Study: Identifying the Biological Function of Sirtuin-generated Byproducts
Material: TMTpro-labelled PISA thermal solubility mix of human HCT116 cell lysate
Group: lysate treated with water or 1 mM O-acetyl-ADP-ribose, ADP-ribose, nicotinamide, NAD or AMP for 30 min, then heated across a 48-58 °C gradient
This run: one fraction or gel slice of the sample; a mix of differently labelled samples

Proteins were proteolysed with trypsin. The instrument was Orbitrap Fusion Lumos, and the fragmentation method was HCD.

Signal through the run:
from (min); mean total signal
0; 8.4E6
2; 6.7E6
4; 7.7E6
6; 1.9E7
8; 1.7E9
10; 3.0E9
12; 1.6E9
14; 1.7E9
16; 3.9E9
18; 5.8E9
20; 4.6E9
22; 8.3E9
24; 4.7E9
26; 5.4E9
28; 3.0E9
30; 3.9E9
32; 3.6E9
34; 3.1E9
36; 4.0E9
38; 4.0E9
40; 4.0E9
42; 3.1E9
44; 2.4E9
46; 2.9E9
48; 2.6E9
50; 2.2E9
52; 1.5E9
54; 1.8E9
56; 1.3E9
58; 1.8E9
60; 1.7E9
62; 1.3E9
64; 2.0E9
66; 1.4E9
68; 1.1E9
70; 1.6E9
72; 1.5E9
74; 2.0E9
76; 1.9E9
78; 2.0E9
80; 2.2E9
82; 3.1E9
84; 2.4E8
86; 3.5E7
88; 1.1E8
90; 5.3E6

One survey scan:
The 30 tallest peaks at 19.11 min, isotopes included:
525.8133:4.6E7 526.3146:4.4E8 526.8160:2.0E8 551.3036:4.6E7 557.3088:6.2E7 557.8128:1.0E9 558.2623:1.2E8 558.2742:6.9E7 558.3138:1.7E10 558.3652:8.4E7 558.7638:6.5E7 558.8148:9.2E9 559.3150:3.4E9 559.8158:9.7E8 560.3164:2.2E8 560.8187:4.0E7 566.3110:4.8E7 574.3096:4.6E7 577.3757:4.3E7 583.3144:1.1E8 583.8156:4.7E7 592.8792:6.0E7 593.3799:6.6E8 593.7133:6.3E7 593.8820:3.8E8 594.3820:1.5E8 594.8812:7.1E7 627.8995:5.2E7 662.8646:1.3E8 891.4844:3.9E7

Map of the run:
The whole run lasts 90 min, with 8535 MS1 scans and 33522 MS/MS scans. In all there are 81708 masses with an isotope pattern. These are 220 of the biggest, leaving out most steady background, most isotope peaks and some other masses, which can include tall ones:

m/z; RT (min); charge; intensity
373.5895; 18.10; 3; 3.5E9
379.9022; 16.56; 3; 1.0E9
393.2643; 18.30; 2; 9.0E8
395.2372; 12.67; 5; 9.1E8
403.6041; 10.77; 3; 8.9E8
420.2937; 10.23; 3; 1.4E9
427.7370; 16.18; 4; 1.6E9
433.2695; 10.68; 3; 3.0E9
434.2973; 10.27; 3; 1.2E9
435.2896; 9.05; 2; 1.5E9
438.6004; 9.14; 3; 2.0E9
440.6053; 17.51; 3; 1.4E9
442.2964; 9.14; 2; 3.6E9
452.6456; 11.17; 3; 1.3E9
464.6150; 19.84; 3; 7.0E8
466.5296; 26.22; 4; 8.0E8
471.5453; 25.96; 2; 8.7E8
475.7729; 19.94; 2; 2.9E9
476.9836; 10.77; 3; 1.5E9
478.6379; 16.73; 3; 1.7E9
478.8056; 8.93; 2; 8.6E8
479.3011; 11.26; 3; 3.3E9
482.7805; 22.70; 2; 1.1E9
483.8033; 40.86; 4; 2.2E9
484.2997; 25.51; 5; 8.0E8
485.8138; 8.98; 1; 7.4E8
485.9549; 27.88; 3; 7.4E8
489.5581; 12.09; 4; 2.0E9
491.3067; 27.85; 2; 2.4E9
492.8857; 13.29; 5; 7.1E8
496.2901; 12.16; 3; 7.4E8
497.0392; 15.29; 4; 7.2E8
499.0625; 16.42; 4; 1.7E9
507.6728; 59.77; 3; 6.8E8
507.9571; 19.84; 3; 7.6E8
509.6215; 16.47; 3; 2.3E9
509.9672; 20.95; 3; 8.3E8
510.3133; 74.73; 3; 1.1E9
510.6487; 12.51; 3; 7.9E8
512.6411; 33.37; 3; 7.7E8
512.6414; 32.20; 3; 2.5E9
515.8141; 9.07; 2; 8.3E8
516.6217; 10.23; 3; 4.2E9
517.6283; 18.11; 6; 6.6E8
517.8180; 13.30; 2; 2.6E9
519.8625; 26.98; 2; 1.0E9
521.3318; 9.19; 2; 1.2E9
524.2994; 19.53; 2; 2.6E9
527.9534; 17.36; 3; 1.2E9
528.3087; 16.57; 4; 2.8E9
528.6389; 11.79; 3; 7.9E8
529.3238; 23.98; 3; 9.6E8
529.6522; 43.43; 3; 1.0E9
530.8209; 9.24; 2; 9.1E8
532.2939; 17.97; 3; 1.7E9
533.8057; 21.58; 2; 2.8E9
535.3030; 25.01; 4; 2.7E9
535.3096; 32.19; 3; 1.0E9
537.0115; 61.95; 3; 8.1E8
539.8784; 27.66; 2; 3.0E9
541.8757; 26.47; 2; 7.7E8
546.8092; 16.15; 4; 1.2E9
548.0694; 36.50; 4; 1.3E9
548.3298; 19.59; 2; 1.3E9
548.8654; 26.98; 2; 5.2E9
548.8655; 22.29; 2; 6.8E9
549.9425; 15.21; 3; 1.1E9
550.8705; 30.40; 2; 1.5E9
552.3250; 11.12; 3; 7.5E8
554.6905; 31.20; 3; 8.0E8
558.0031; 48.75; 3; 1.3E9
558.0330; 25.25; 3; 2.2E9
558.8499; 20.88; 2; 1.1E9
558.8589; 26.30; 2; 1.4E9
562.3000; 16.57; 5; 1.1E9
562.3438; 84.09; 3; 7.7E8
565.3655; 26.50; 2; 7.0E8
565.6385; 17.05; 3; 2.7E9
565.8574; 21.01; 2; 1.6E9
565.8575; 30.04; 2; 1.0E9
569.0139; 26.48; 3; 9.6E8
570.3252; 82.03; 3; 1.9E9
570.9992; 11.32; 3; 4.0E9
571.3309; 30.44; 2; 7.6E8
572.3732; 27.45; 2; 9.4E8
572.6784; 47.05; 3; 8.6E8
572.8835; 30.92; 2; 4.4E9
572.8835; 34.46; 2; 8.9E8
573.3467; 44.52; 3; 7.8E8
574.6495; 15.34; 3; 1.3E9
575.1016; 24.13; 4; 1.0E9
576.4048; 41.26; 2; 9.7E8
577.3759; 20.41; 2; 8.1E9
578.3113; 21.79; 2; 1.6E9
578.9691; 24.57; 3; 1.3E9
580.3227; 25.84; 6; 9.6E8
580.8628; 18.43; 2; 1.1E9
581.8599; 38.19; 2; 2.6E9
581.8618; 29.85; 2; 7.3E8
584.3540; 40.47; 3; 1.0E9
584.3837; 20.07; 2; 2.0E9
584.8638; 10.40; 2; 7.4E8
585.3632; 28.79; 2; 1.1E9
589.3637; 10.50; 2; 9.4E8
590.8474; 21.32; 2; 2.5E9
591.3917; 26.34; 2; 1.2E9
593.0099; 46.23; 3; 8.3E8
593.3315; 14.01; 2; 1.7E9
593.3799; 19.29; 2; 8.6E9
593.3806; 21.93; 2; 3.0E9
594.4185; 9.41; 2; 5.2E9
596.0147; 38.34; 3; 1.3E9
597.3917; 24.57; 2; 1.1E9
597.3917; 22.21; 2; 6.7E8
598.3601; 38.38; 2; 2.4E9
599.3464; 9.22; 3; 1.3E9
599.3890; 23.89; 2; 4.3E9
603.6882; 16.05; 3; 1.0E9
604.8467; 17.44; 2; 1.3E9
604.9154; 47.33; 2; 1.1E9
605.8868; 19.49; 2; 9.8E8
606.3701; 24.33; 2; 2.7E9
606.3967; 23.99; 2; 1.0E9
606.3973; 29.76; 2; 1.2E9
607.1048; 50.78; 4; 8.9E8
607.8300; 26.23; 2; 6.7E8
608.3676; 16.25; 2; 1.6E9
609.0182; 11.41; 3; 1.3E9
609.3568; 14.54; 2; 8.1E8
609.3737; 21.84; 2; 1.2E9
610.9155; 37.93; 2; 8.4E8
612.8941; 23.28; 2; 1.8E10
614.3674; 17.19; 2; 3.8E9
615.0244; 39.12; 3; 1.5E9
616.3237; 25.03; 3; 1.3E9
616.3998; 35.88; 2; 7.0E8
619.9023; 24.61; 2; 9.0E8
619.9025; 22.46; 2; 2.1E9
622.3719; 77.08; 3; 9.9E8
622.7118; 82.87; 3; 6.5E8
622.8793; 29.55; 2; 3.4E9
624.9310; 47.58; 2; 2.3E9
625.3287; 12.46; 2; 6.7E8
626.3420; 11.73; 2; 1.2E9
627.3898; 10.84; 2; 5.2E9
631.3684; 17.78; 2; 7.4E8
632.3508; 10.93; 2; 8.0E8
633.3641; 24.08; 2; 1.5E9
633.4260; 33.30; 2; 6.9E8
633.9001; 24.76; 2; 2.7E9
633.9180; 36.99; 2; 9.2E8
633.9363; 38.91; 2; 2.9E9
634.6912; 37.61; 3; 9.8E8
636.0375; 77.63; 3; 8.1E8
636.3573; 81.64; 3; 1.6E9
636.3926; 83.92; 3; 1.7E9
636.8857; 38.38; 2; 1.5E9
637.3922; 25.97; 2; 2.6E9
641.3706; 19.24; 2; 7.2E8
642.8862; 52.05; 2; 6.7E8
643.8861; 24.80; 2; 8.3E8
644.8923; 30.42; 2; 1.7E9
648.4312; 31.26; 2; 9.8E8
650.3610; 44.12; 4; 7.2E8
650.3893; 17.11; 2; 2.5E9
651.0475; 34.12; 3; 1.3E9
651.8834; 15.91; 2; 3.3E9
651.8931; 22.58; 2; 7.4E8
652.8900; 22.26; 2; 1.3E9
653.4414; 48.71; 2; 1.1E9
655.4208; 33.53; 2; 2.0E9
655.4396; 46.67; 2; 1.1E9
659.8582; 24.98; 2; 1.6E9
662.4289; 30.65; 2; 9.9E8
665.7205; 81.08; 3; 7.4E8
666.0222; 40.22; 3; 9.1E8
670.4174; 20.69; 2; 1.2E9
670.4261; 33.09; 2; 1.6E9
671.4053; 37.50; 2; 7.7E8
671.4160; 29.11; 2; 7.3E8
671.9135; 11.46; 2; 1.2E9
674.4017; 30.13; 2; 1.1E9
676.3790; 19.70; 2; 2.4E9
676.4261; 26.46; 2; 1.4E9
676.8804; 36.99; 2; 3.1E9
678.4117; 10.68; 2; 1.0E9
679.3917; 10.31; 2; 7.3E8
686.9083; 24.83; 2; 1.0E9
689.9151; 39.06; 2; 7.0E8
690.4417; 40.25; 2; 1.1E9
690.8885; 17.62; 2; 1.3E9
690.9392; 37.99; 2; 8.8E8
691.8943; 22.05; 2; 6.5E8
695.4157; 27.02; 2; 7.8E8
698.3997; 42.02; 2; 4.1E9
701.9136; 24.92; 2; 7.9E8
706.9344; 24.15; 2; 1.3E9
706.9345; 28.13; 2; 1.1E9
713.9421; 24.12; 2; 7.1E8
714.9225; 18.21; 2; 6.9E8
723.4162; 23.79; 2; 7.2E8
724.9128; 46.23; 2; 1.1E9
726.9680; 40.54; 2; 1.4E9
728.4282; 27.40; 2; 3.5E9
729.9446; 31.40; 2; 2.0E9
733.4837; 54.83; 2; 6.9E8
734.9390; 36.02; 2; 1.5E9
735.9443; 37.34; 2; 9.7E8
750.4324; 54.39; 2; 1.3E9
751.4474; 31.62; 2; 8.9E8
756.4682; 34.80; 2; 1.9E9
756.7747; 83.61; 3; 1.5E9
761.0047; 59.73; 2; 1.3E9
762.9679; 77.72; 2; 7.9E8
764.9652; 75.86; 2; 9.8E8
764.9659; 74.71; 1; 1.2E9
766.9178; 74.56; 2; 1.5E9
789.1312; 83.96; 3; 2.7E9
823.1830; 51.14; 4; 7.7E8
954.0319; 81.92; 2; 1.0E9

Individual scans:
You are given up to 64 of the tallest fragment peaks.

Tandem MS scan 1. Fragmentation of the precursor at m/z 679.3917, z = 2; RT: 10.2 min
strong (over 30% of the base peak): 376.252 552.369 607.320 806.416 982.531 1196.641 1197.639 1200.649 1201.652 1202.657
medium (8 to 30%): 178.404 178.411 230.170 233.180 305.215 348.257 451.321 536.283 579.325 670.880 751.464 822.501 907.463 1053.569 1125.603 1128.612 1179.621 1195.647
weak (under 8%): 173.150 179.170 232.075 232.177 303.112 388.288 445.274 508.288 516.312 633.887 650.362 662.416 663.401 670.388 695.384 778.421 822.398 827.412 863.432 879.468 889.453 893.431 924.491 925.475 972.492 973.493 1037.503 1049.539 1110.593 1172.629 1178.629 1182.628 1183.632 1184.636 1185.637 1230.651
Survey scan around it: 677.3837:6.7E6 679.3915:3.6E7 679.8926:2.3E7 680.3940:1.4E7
Proposed peptide: (+304.21)-AC(+57.02)AAQTK(+304.21)
Estimated probability: 95%
From: 26S proteasome regulatory subunit 6A (PSMC3, P17980)
Peaks accounted for: 303.112 = C(+57.02)AA internal | 305.215 = tag ion | 348.257 = a1 | 376.252 = b1 | 451.321 = y1 | 508.288 = a2 | 536.283 = b2 | 552.369 = y2 | 579.325 = a3 | 607.320 = b3 | 662.416 = y3-H2O | 663.401 = y3-NH3 | 670.388 = precursor-H2O++ | 670.880 = precursor-NH3++ | 751.464 = y4 | 778.421 = a5 | 806.416 = b5 | 822.501 = y5 | 879.468 = a6 | 889.453 = b6-H2O | 907.463 = b6 | 982.531 = y6

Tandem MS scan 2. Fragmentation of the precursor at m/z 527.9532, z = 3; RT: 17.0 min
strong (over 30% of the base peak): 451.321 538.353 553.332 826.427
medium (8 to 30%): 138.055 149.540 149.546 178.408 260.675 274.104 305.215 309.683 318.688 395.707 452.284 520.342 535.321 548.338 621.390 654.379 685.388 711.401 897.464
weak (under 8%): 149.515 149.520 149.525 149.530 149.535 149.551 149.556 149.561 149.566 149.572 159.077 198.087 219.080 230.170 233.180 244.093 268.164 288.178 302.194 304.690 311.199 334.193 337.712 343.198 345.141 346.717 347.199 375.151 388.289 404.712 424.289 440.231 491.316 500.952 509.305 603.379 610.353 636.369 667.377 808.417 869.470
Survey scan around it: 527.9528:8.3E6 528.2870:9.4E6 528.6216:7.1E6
Proposed peptide: (+304.21)-FTTGDAM(+15.99)SK(+304.21)
Estimated probability: 99%
From: Coactosin-like protein (COTL1, Q14019)
Peaks accounted for: 159.077 = TG internal | 219.080 = AM(+15.99) internal | 244.093 = GDA internal | 260.675 = y2-H2O++ | 274.104 = TGD internal | 305.215 = tag ion | 311.199 = y3-CH4SO++ | 334.193 = y3-H2O++ | 343.198 = y3++ | 345.141 = TGDA internal | 375.151 = TTGD internal | 424.289 = a1 | 451.321 = y1 | 452.284 = b1 | 520.342 = y2-H2O | 535.321 = b2-H2O | 538.353 = y2 | 553.332 = b2 | 621.390 = y3-CH4SO | 636.369 = b3-H2O | 654.379 = b3 | 667.377 = y3-H2O | 685.388 = y3 | 711.401 = b4 | 808.417 = b5-H2O | 826.427 = b5 | 869.470 = a6 | 897.464 = b6

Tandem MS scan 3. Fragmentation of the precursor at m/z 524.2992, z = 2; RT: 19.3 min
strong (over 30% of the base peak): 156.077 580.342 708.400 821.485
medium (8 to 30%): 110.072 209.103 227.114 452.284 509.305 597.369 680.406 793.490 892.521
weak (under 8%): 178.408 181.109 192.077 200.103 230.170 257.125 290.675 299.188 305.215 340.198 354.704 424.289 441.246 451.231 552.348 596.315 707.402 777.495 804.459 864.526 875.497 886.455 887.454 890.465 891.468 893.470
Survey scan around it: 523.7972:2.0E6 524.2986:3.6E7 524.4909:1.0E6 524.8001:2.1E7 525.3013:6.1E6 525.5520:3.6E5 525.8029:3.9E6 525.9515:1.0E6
Proposed peptide: (+304.21)-FGAQLAH
Estimated probability: 99%
From: Keratin, type I cytoskeletal 19 (KRT19, P08727) (or a close relative)
Peaks accounted for: 110.072 = H immonium | 156.077 = y1 | 200.103 = AQ internal | 209.103 = y2-H2O | 227.114 = y2 | 257.125 = GAQ internal | 305.215 = tag ion | 340.198 = y3 | 424.289 = a1 | 451.231 = y4-NH3 | 452.284 = b1 | 509.305 = b2 | 552.348 = a3 | 580.342 = b3 | 596.315 = y6 | 680.406 = a4 | 708.400 = b4 | 793.490 = a5 | 804.459 = b5-NH3 | 821.485 = b5 | 864.526 = a6 | 875.497 = b6-NH3 | 892.521 = b6

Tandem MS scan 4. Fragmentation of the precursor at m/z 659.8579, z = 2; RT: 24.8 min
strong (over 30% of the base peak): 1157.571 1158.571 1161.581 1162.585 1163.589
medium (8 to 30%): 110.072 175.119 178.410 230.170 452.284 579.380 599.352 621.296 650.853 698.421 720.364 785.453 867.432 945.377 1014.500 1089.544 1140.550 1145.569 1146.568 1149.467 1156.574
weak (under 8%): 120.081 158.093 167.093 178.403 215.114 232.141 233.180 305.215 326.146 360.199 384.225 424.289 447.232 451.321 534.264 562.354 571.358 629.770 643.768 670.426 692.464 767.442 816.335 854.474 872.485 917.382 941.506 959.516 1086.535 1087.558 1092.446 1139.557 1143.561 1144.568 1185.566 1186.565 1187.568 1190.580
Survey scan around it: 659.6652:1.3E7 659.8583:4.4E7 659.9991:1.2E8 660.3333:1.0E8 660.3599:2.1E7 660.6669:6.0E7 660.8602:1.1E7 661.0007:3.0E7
Proposed peptide: (+304.21)-FFVSSSQGR
Estimated probability: 99%
From: Basigin (BSG, P35613)
Peaks accounted for: 120.081 = F immonium | 158.093 = y1-NH3 | 175.119 = y1 | 215.114 = y2-NH3 | 232.141 = y2 | 305.215 = tag ion | 360.199 = y3 | 424.289 = a1 | 447.232 = y4 | 452.284 = b1 | 534.264 = y5 | 571.358 = a2 | 599.352 = b2 | 621.296 = y6 | 650.853 = precursor-H2O++ | 670.426 = a3 | 698.421 = b3 | 720.364 = y7 | 767.442 = b4-H2O | 785.453 = b4 | 854.474 = b5-H2O | 867.432 = y8 | 872.485 = b5 | 941.506 = b6-H2O | 959.516 = b6

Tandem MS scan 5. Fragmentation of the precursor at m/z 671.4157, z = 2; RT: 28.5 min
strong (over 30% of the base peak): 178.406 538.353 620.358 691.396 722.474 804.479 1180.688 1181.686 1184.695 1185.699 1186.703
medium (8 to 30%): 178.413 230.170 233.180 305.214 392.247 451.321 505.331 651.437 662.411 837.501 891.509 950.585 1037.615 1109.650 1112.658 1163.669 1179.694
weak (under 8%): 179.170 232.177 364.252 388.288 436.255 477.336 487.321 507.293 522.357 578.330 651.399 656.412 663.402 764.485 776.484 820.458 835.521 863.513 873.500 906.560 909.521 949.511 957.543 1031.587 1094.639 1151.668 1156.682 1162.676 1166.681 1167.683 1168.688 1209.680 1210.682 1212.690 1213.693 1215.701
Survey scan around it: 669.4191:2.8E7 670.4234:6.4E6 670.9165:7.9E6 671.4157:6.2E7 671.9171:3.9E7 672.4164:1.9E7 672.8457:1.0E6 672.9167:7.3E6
Proposed peptide: (+304.21)-SLDALSK(+304.21)
Estimated probability: 99%
From: T-complex protein 1 subunit zeta (CCT6A, P40227)
Peaks accounted for: 305.214 = tag ion | 364.252 = a1 | 392.247 = b1 | 451.321 = y1 | 477.336 = a2 | 487.321 = b2-H2O | 505.331 = b2 | 538.353 = y2 | 620.358 = b3 | 651.437 = y3 | 662.411 = precursor-H2O++ | 663.402 = a4 | 691.396 = b4 | 722.474 = y4 | 776.484 = a5 | 804.479 = b5 | 837.501 = y5 | 863.513 = a6 | 873.500 = b6-H2O | 891.509 = b6 | 950.585 = y6

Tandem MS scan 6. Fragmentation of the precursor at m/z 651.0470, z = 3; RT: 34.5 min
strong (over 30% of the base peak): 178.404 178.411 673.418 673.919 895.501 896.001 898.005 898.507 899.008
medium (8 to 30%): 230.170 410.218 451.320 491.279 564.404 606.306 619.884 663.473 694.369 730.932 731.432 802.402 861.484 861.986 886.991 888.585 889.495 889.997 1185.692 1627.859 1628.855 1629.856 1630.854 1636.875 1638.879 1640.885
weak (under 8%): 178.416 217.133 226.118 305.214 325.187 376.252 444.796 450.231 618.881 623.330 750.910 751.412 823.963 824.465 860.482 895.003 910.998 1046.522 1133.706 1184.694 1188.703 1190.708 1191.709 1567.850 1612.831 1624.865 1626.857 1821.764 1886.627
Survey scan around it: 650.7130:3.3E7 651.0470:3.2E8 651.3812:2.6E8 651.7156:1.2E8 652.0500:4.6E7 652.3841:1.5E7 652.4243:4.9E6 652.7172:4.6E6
Proposed peptide: (+304.21)-ADDGRPFPQVIK(+304.21)
Estimated probability: 99%
From: Fructose-bisphosphate aldolase A (ALDOA, P04075)
Peaks accounted for: 305.214 = tag ion | 376.252 = b1 | 410.218 = b5++ | 444.796 = y5++ | 450.231 = b6-NH3++ | 451.320 = y1 | 491.279 = b2 | 564.404 = y2 | 606.306 = b3 | 663.473 = y3 | 673.418 = y9++ | 673.919 = y9++ isotope | 694.369 = b10++ | 730.932 = y10++ | 731.432 = y10++ isotope | 750.910 = b11++ | 751.412 = b11++ isotope | 802.402 = b5-NH3 | 888.585 = y5 | 1046.522 = b7-NH3

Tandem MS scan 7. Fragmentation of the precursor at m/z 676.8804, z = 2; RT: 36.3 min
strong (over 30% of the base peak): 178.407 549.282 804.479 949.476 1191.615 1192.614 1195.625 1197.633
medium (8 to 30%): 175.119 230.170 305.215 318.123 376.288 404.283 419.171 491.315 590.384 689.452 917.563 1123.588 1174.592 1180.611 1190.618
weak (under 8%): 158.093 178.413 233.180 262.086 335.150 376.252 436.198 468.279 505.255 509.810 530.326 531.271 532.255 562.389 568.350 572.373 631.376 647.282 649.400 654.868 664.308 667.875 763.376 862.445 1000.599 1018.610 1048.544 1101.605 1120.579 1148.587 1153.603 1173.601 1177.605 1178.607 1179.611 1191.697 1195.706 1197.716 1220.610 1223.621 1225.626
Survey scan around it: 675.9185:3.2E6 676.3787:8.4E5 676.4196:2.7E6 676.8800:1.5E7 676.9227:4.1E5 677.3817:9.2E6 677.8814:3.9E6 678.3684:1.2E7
Proposed peptide: (+304.21)-VSVVDLTC(+57.02)R
Estimated probability: 99%
From: Glyceraldehyde-3-phosphate dehydrogenase (GAPDH, P04406) (or a close relative)
Peaks accounted for: 158.093 = y1-NH3 | 175.119 = y1 | 262.086 = TC(+57.02) internal | 305.215 = tag ion | 318.123 = y2-NH3 | 335.150 = y2 | 376.288 = a1 | 404.283 = b1 | 419.171 = y3-NH3 | 436.198 = y3 | 491.315 = b2 | 531.271 = y4-H2O | 532.255 = y4-NH3 | 549.282 = y4 | 562.389 = a3 | 572.373 = b3-H2O | 590.384 = b3 | 647.282 = y5-NH3 | 664.308 = y5 | 667.875 = precursor-H2O++ | 689.452 = b4 | 763.376 = y6 | 804.479 = b5 | 862.445 = y7 | 917.563 = b6 | 949.476 = y8 | 1000.599 = b7-H2O | 1018.610 = b7

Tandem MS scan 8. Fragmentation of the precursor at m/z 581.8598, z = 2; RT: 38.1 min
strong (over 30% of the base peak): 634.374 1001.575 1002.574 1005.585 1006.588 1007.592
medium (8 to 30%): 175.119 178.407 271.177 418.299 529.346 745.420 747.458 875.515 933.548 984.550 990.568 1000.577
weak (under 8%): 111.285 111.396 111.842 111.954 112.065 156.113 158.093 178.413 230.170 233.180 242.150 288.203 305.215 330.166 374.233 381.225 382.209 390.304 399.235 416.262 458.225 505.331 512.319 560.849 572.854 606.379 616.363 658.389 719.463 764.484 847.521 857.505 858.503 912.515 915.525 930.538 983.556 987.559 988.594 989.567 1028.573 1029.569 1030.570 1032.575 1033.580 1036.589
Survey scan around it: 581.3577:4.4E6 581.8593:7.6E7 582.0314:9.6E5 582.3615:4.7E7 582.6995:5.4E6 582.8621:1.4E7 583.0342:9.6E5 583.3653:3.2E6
Proposed peptide: (+304.21)-LSELQLR
Estimated probability: 99%
From: Probable E3 ubiquitin-protein ligase HERC1 (HERC1, Q15751) (or a close relative)
Peaks accounted for: 158.093 = y1-NH3 | 175.119 = y1 | 271.177 = y2-NH3 | 288.203 = y2 | 305.215 = tag ion | 330.166 = SEL internal | 390.304 = a1 | 399.235 = y3-NH3 | 416.262 = y3 | 418.299 = b1 | 458.225 = SELQ internal | 505.331 = b2 | 512.319 = y4-NH3 | 529.346 = y4 | 572.854 = precursor-H2O++ | 606.379 = a3 | 616.363 = b3-H2O | 634.374 = b3 | 658.389 = y5 | 719.463 = a4 | 745.420 = y6 | 747.458 = b4 | 847.521 = a5 | 857.505 = b5-H2O | 875.515 = b5 | 988.594 = b6

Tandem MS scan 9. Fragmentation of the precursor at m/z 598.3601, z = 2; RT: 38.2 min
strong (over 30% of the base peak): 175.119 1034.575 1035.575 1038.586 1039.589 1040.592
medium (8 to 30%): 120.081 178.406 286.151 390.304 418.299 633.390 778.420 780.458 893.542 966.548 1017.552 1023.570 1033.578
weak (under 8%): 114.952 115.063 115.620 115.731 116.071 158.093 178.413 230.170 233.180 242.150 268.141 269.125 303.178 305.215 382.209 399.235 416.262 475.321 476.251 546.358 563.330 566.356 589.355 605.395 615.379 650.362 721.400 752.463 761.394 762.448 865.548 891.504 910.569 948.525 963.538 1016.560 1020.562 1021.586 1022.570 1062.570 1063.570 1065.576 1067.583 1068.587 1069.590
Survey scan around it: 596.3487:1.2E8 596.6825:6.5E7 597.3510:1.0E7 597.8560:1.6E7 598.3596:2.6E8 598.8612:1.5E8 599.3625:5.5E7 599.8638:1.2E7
Proposed peptide: (+304.21)-IGASFLQR
Estimated probability: 99%
From: Aspartate aminotransferase, mitochondrial (GOT2, P00505)
Peaks accounted for: 120.081 = F immonium | 158.093 = y1-NH3 | 175.119 = y1 | 286.151 = y2-NH3 | 303.178 = y2 | 305.215 = tag ion | 390.304 = a1 | 399.235 = y3-NH3 | 416.262 = y3 | 418.299 = b1 | 475.321 = b2 | 476.251 = SFLQ internal | 546.358 = b3 | 563.330 = y4 | 589.355 = precursor-H2O++ | 605.395 = a4 | 615.379 = b4-H2O | 633.390 = b4 | 650.362 = y5 | 721.400 = y6 | 752.463 = a5 | 761.394 = y7-NH3 | 762.448 = b5-H2O | 778.420 = y7 | 780.458 = b5 | 865.548 = a6 | 893.542 = b6

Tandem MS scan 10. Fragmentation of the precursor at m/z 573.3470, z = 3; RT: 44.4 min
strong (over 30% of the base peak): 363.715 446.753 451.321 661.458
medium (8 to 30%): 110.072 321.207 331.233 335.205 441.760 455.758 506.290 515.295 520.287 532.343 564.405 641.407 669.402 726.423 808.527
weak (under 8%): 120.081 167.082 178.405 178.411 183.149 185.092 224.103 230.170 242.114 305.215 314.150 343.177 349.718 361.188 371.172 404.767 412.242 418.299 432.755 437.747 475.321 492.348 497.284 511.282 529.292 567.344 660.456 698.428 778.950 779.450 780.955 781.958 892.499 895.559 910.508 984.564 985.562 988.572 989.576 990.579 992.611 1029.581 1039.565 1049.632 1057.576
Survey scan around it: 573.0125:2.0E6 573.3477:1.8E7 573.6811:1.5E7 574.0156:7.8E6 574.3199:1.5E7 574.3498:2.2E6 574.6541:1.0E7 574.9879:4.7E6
Proposed peptide: (+304.21)-LGGHGPSFPLK(+304.21)
Estimated probability: 99%
From: X-ray repair cross-complementing protein 5 (XRCC5, P13010)
Peaks accounted for: 110.072 = H immonium | 120.081 = F immonium | 167.082 = PS-H2O internal | 185.092 = PS internal | 224.103 = GPS-H2O internal | 242.114 = GPS internal | 305.215 = tag ion | 331.233 = y3++ | 335.205 = b4++ | 363.715 = b5++ | 404.767 = y4++ | 412.242 = b6++ | 418.299 = b1 | 446.753 = b7-H2O++ | 451.321 = y1 | 455.758 = b7++ | 475.321 = b2 | 520.287 = b8-H2O++ | 529.292 = b8++ | 532.343 = b3 | 564.405 = y2 | 567.344 = precursor-H2O+++ | 641.407 = a4 | 661.458 = y3 | 669.402 = b4 | 698.428 = a5 | 726.423 = b5 | 808.527 = y4 | 892.499 = b7-H2O | 895.559 = y5 | 910.508 = b7 | 992.611 = y6 | 1029.581 = a8 | 1039.565 = b8-H2O | 1049.632 = y7 | 1057.576 = b8

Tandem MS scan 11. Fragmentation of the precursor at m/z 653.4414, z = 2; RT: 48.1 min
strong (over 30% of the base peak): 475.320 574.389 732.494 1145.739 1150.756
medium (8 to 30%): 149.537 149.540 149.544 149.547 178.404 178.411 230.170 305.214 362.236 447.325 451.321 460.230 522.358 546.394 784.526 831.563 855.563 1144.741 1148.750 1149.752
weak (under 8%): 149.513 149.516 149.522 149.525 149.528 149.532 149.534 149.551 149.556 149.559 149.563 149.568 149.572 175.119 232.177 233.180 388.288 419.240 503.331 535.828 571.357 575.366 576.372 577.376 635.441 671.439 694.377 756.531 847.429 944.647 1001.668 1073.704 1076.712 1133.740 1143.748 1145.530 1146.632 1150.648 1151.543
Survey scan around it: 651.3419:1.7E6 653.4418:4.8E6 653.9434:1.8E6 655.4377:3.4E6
Proposed peptide: (+304.21)-GIVPLAK(+304.21)
Estimated probability: 99%
From: Protein disulfide-isomerase A3 (PDIA3, P30101) (or a close relative)
Peaks accounted for: 305.214 = tag ion | 362.236 = b1 | 447.325 = a2 | 451.321 = y1 | 475.320 = b2 | 522.358 = y2 | 546.394 = a3 | 574.389 = b3 | 635.441 = y3 | 671.439 = b4 | 732.494 = y4 | 756.531 = a5 | 784.526 = b5 | 831.563 = y5 | 855.563 = b6 | 944.647 = y6

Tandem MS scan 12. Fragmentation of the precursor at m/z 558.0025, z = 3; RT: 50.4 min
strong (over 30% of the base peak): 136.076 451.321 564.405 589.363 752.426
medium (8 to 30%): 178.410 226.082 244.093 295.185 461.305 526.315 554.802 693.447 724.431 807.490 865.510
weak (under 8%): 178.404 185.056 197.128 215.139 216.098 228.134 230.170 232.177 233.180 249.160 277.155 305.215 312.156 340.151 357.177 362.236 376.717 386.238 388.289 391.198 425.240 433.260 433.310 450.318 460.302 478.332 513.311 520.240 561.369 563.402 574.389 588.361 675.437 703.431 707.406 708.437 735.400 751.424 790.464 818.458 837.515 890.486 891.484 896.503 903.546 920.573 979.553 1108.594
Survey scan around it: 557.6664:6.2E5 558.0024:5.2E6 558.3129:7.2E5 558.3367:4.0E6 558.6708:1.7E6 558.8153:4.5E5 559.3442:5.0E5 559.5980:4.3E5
Proposed peptide: (+304.21)-GVQYLNEIK(+304.21)
Estimated probability: 99%
From: Elongation factor 2 (EEF2, P13639)
Peaks accounted for: 136.076 = Y immonium | 216.098 = NE-CO internal | 226.082 = NE-H2O internal | 228.134 = VQ internal | 244.093 = NE internal | 249.160 = YL-CO internal | 277.155 = YL internal | 305.215 = tag ion | 357.177 = LNE internal | 362.236 = b1 | 391.198 = VQY internal | 433.310 = a2 | 451.321 = y1 | 461.305 = b2 | 520.240 = YLNE internal | 561.369 = a3 | 564.405 = y2 | 589.363 = b3 | 675.437 = y3-H2O | 693.447 = y3 | 724.431 = a4 | 735.400 = b4-NH3 | 752.426 = b4 | 790.464 = y4-NH3 | 807.490 = y4 | 837.515 = a5 | 865.510 = b5 | 903.546 = y5-NH3 | 920.573 = y5 | 979.553 = b6 | 1108.594 = b7

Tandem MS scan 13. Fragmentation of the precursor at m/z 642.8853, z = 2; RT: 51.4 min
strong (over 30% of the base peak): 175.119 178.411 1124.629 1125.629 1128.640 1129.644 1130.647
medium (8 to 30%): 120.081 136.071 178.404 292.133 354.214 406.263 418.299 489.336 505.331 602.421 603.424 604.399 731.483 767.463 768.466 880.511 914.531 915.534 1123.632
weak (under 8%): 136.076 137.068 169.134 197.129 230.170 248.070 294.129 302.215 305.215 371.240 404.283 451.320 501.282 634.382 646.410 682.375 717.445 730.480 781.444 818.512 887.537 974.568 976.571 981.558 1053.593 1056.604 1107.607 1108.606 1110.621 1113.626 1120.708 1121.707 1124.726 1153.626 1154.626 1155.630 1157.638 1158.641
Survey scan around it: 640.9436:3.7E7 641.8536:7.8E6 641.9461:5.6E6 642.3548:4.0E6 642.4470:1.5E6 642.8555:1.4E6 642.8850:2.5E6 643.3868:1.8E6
Proposed peptide: (+304.21)-TVVYFPVR
Estimated probability: 75%
Also possible: something else (25%)
From: Glutathione S-transferase P (GSTP1, P09211), if the peptide is right
Peaks accounted for: 120.081 = F immonium | 136.076 = Y immonium | 175.119 = y1 | 305.215 = tag ion | 354.214 = y3-NH3 | 371.240 = y3 | 406.263 = b1 | 501.282 = y4-NH3 | 505.331 = b2 | 604.399 = b3 | 767.463 = b4 | 914.531 = b5

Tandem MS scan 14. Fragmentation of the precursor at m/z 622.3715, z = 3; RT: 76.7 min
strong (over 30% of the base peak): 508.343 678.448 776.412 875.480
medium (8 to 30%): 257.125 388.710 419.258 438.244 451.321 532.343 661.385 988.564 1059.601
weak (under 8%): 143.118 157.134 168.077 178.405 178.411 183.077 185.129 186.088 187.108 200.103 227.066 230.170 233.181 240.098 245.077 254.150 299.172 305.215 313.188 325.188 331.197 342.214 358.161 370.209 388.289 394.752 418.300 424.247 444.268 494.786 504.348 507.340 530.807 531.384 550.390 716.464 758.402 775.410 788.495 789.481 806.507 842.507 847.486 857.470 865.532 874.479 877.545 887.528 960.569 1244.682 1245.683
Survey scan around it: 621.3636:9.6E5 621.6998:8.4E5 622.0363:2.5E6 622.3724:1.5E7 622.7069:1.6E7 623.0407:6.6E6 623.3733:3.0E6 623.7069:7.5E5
Proposed peptide: (+304.21)-NIEDVIAQGIGK(+304.21)
Estimated probability: 99%
From: Large ribosomal subunit protein P2 (RPLP2, P05387)
Peaks accounted for: 157.134 = IA-CO internal | 185.129 = IA internal | 186.088 = QG internal | 200.103 = AQ internal | 227.066 = ED-H2O internal | 245.077 = ED internal | 257.125 = AQG internal | 299.172 = QGI internal | 305.215 = tag ion | 313.188 = IAQ internal | 358.161 = IED internal | 370.209 = IAQG internal | 419.258 = b1 | 451.321 = y1 | 504.348 = a2 | 508.343 = y2 | 532.343 = b2 | 661.385 = b3 | 678.448 = y4 | 758.402 = b4-H2O | 776.412 = b4 | 789.481 = y5-NH3 | 806.507 = y5 | 847.486 = a5 | 857.470 = b5-H2O | 875.480 = b5 | 877.545 = y6 | 960.569 = a6 | 988.564 = b6 | 1059.601 = b7 | 1244.682 = b9 | 1245.683 = b9 isotope

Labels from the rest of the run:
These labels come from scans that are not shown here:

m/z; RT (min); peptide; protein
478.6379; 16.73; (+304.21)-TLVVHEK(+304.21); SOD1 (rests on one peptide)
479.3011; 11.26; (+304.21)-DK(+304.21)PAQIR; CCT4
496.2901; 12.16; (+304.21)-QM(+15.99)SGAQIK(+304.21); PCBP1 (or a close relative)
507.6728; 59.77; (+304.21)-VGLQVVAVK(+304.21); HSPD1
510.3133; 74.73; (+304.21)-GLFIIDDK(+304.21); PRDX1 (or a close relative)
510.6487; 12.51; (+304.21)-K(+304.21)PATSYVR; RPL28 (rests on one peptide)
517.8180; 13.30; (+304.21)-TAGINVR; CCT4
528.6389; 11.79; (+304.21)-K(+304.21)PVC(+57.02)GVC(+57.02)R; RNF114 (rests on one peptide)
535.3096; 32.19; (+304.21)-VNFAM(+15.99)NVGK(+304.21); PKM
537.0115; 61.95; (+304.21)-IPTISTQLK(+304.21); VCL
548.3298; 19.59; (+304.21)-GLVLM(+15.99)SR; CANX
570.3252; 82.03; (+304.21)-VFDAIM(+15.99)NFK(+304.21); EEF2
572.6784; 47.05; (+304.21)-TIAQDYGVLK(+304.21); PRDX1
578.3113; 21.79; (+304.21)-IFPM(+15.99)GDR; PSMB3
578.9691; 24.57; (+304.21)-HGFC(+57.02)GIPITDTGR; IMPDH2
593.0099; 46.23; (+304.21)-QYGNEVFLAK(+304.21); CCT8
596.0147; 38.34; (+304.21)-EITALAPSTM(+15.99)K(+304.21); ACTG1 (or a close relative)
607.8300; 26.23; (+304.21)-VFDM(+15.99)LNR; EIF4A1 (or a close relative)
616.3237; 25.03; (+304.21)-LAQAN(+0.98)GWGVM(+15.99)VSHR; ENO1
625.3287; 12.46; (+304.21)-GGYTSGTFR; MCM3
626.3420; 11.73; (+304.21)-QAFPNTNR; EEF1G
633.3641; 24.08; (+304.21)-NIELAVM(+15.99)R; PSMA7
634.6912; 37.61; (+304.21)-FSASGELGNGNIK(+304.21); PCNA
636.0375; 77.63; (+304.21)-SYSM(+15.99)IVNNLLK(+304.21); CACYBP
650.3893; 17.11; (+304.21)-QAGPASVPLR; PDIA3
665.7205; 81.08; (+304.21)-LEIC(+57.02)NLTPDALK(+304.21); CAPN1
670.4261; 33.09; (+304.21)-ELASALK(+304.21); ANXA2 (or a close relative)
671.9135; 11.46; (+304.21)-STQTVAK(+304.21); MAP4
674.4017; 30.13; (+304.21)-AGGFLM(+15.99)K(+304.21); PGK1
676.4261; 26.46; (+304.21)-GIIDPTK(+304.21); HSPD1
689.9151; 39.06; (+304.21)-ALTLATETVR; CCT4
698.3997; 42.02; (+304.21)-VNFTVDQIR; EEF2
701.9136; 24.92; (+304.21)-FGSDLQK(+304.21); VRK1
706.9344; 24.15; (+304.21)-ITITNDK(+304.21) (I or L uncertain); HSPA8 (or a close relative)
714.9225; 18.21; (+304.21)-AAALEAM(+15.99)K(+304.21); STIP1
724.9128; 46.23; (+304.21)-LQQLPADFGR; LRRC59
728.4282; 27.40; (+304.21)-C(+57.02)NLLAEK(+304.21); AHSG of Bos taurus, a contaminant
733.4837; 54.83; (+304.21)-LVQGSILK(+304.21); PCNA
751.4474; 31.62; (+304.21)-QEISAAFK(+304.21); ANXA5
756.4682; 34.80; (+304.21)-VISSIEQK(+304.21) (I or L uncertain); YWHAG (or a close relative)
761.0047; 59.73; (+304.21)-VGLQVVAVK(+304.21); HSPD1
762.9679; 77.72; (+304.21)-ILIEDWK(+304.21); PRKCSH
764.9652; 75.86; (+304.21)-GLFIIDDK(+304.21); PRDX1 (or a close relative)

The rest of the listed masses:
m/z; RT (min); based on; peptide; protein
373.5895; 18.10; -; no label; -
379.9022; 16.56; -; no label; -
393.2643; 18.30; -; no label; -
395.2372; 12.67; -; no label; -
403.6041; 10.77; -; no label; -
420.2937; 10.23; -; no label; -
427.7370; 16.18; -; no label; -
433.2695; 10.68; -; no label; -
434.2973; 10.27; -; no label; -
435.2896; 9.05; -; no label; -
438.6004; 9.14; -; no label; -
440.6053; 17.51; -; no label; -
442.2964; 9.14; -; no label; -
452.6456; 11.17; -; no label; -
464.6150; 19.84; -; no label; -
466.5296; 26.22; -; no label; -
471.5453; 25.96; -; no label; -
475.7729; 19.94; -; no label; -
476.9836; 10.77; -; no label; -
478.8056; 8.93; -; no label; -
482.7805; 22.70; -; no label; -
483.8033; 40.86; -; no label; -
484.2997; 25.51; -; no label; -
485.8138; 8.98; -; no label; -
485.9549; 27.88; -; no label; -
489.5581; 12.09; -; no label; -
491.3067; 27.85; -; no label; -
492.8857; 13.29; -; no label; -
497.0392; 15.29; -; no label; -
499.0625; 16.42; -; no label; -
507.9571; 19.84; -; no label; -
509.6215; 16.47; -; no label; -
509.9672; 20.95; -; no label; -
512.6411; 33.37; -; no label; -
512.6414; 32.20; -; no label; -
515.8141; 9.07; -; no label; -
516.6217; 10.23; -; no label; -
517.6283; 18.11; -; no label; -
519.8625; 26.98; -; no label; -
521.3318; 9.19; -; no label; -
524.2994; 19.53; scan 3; (+304.21)-FGAQLAH; KRT19 (or a close relative)
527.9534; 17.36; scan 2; (+304.21)-FTTGDAM(+15.99)SK(+304.21); COTL1
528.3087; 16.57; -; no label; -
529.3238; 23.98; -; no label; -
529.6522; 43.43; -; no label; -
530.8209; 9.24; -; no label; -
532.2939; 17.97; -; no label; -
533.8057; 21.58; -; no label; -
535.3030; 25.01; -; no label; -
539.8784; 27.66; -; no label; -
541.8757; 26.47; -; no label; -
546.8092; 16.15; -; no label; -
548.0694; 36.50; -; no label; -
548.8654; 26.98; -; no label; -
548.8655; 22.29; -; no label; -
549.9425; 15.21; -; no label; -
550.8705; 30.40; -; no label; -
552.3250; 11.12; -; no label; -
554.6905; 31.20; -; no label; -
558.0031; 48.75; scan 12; (+304.21)-GVQYLNEIK(+304.21); EEF2
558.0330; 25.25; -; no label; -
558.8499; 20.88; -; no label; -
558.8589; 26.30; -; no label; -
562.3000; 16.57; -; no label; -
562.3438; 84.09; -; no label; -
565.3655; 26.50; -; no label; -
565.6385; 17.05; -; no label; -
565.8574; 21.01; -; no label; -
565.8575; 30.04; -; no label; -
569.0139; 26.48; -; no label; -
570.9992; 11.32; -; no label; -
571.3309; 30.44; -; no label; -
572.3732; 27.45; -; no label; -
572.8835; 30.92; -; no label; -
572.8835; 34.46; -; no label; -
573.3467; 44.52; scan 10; (+304.21)-LGGHGPSFPLK(+304.21); XRCC5
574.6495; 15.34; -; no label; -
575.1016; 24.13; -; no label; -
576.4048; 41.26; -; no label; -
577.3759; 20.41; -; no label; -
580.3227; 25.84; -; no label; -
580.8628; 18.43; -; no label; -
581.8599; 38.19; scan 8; (+304.21)-LSELQLR; HERC1 (or a close relative)
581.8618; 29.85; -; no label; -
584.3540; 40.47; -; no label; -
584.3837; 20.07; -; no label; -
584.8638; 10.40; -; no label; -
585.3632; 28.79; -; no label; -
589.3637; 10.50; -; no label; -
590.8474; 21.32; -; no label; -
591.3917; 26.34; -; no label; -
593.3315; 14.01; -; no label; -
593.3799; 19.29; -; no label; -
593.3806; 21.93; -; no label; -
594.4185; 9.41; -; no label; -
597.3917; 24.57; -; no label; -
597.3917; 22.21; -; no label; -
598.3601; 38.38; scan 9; (+304.21)-IGASFLQR; GOT2
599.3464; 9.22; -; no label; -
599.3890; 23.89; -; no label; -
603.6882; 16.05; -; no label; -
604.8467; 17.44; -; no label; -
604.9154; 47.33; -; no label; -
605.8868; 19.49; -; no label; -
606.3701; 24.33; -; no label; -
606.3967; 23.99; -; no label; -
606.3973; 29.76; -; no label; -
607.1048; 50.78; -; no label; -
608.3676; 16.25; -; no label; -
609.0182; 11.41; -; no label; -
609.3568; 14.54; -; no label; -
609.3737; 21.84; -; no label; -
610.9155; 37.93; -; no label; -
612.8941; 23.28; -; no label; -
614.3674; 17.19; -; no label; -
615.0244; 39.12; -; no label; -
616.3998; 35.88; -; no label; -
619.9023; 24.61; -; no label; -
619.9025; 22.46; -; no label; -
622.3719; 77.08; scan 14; (+304.21)-NIEDVIAQGIGK(+304.21); RPLP2
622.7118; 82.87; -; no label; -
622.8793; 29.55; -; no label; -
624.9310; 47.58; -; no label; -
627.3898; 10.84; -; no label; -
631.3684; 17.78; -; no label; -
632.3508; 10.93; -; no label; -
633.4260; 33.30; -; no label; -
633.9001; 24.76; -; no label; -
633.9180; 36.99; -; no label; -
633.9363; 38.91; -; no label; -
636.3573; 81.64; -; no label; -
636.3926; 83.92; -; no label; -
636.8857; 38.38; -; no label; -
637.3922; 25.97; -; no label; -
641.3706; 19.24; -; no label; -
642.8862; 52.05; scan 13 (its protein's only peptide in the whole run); (+304.21)-TVVYFPVR (uncertain); GSTP1, if the peptide is right (rests on one peptide)
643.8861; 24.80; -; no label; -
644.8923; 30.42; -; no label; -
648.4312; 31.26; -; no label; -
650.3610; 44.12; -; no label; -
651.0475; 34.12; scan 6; (+304.21)-ADDGRPFPQVIK(+304.21); ALDOA
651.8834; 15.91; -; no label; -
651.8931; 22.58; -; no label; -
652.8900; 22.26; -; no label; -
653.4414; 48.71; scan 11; (+304.21)-GIVPLAK(+304.21); PDIA3 (or a close relative)
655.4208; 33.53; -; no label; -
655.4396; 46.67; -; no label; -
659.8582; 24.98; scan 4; (+304.21)-FFVSSSQGR; BSG
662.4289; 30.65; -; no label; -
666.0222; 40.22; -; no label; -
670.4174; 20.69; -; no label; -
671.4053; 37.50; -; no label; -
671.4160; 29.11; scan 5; (+304.21)-SLDALSK(+304.21); CCT6A
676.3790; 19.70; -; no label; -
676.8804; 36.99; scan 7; (+304.21)-VSVVDLTC(+57.02)R; GAPDH (or a close relative)
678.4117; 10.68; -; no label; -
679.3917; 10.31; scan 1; (+304.21)-AC(+57.02)AAQTK(+304.21); PSMC3
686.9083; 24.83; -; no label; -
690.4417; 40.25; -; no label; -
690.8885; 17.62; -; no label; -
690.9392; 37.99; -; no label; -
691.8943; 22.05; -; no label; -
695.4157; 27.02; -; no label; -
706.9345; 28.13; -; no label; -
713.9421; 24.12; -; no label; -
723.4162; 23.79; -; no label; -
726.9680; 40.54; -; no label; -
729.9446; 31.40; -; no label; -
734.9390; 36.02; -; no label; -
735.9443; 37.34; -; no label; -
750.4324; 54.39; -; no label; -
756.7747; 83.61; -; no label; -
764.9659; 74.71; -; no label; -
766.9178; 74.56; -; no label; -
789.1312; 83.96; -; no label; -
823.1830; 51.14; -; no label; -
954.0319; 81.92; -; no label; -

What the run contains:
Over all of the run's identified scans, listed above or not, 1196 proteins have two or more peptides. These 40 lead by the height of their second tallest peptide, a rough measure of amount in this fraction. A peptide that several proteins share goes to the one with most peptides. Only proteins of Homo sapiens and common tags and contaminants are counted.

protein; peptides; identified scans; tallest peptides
Glyceraldehyde-3-phosphate dehydrogenase (GAPDH, P04406); 20; 60; 1.7E10 3.1E9 2.7E8
T-complex protein 1 subunit delta (CCT4, P50991); 5; 6; 3.3E9 2.6E9 7.0E8
Elongation factor 2 (EEF2, P13639); 26; 55; 4.1E9 1.9E9 1.3E9
Heat shock cognate 71 kDa protein (HSPA8, P11142); 19; 48; 1.3E9 1.3E9 3.0E8
60 kDa heat shock protein, mitochondrial (HSPD1, P10809); 11; 29; 1.4E9 1.3E9 6.2E8
Actin, cytoplasmic 2 (ACTG1, P63261); 25; 35; 1.3E9 1.1E9 1.4E8
Protein disulfide-isomerase A3 (PDIA3, P30101); 5; 12; 2.5E9 1.1E9 4.3E7
Peroxiredoxin-1 (PRDX1, Q06830); 10; 29; 1.1E9 8.6E8 3.2E8
Proliferating cell nuclear antigen (PCNA, P12004); 8; 24; 9.8E8 6.9E8 2.0E7
Alpha-enolase (ENO1, P06733); 11; 47; 1.3E9 6.3E8 1.2E8
Vinculin (VCL, P18206); 7; 11; 8.1E8 5.1E8 4.9E7
Small ribosomal subunit protein uS15 (RPS13, P62277); 2; 5; 7.0E8 5.0E8
Phosphoglycerate kinase 1 (PGK1, P00558); 10; 17; 1.1E9 4.9E8 2.8E7
Elongation factor 1-gamma (EEF1G, P26641); 8; 9; 1.2E9 4.9E8 1.5E7
Profilin-1 (PFN1, P07737); 8; 18; 1.4E9 4.4E8 3.3E7
Albumin (ALB, P02769, Bos taurus), a common contaminant; 17; 23; 5.5E8 4.3E8 3.5E7
T-complex protein 1 subunit theta (CCT8, P50990); 12; 24; 8.3E8 4.2E8 1.2E8
Far upstream element-binding protein 1 (FUBP1, Q96AE4); 6; 15; 6.3E8 4.0E8 8.0E6
Parkinson disease protein 7 (PARK7, Q99497); 4; 4; 5.0E8 3.2E8 7.2E5
Heat shock protein 75 kDa, mitochondrial (TRAP1, Q12931); 3; 4; 4.0E8 3.1E8 6.0E5
Annexin A2 (ANXA2, P07355) (or a close relative); 8; 10; 1.6E9 3.0E8 3.8E7
Heat shock 70 kDa protein 4 (HSPA4, P34932); 10; 17; 4.3E8 2.8E8 2.6E8
Calpain-1 catalytic subunit (CAPN1, P07384); 4; 7; 7.4E8 2.7E8 2.6E7
Mitotic checkpoint protein BUB3 (BUB3, O43684); 3; 4; 3.2E8 2.5E8 7.3E5
Calreticulin (CALR, P27797); 6; 11; 4.4E8 2.4E8 1.5E8
Stress-induced-phosphoprotein 1 (STIP1, P31948); 7; 11; 6.9E8 2.3E8 4.2E7
Peptidyl-prolyl cis-trans isomerase B (PPIB, P23284); 5; 8; 2.5E8 2.3E8 1.2E7
Ubiquitin-conjugating enzyme E2 N (UBE2N, P61088); 4; 4; 5.8E8 2.3E8 2.0E7
Small ribosomal subunit protein uS3 (RPS3, P23396); 6; 6; 6.2E8 2.2E8 1.9E8
Tubulin beta-4A chain (TUBB4A, P04350) (or a close relative); 18; 30; 2.8E8 2.1E8 2.0E7
Pyruvate kinase PKM (PKM, P14618); 26; 57; 1.0E9 2.0E8 3.7E7
Myosin-9 (MYH9, P35579); 10; 12; 5.0E8 2.0E8 1.7E8
Protein disulfide-isomerase (P4HB, P07237); 8; 15; 2.2E8 1.9E8 3.1E7
DNA damage-binding protein 1 (DDB1, Q16531); 7; 10; 2.6E8 1.9E8 3.8E7
Jupiter microtubule associated homolog 1 (JPT1, Q9UK76); 4; 18; 4.1E8 1.8E8 3.0E6
S-methyl-5'-thioadenosine phosphorylase (MTAP, Q13126); 4; 7; 1.9E8 1.8E8 8.2E7
T-complex protein 1 subunit zeta (CCT6A, P40227); 8; 12; 7.3E8 1.7E8 7.4E7
Transferrin receptor protein 1 (TFRC, P02786); 8; 11; 4.6E8 1.6E8 6.2E7
Host cell factor 1 (HCFC1, P51610); 7; 8; 2.2E8 1.6E8 8.9E7
Heat shock protein 105 kDa (HSPH1, Q92598); 7; 8; 1.9E8 1.6E8 8.6E7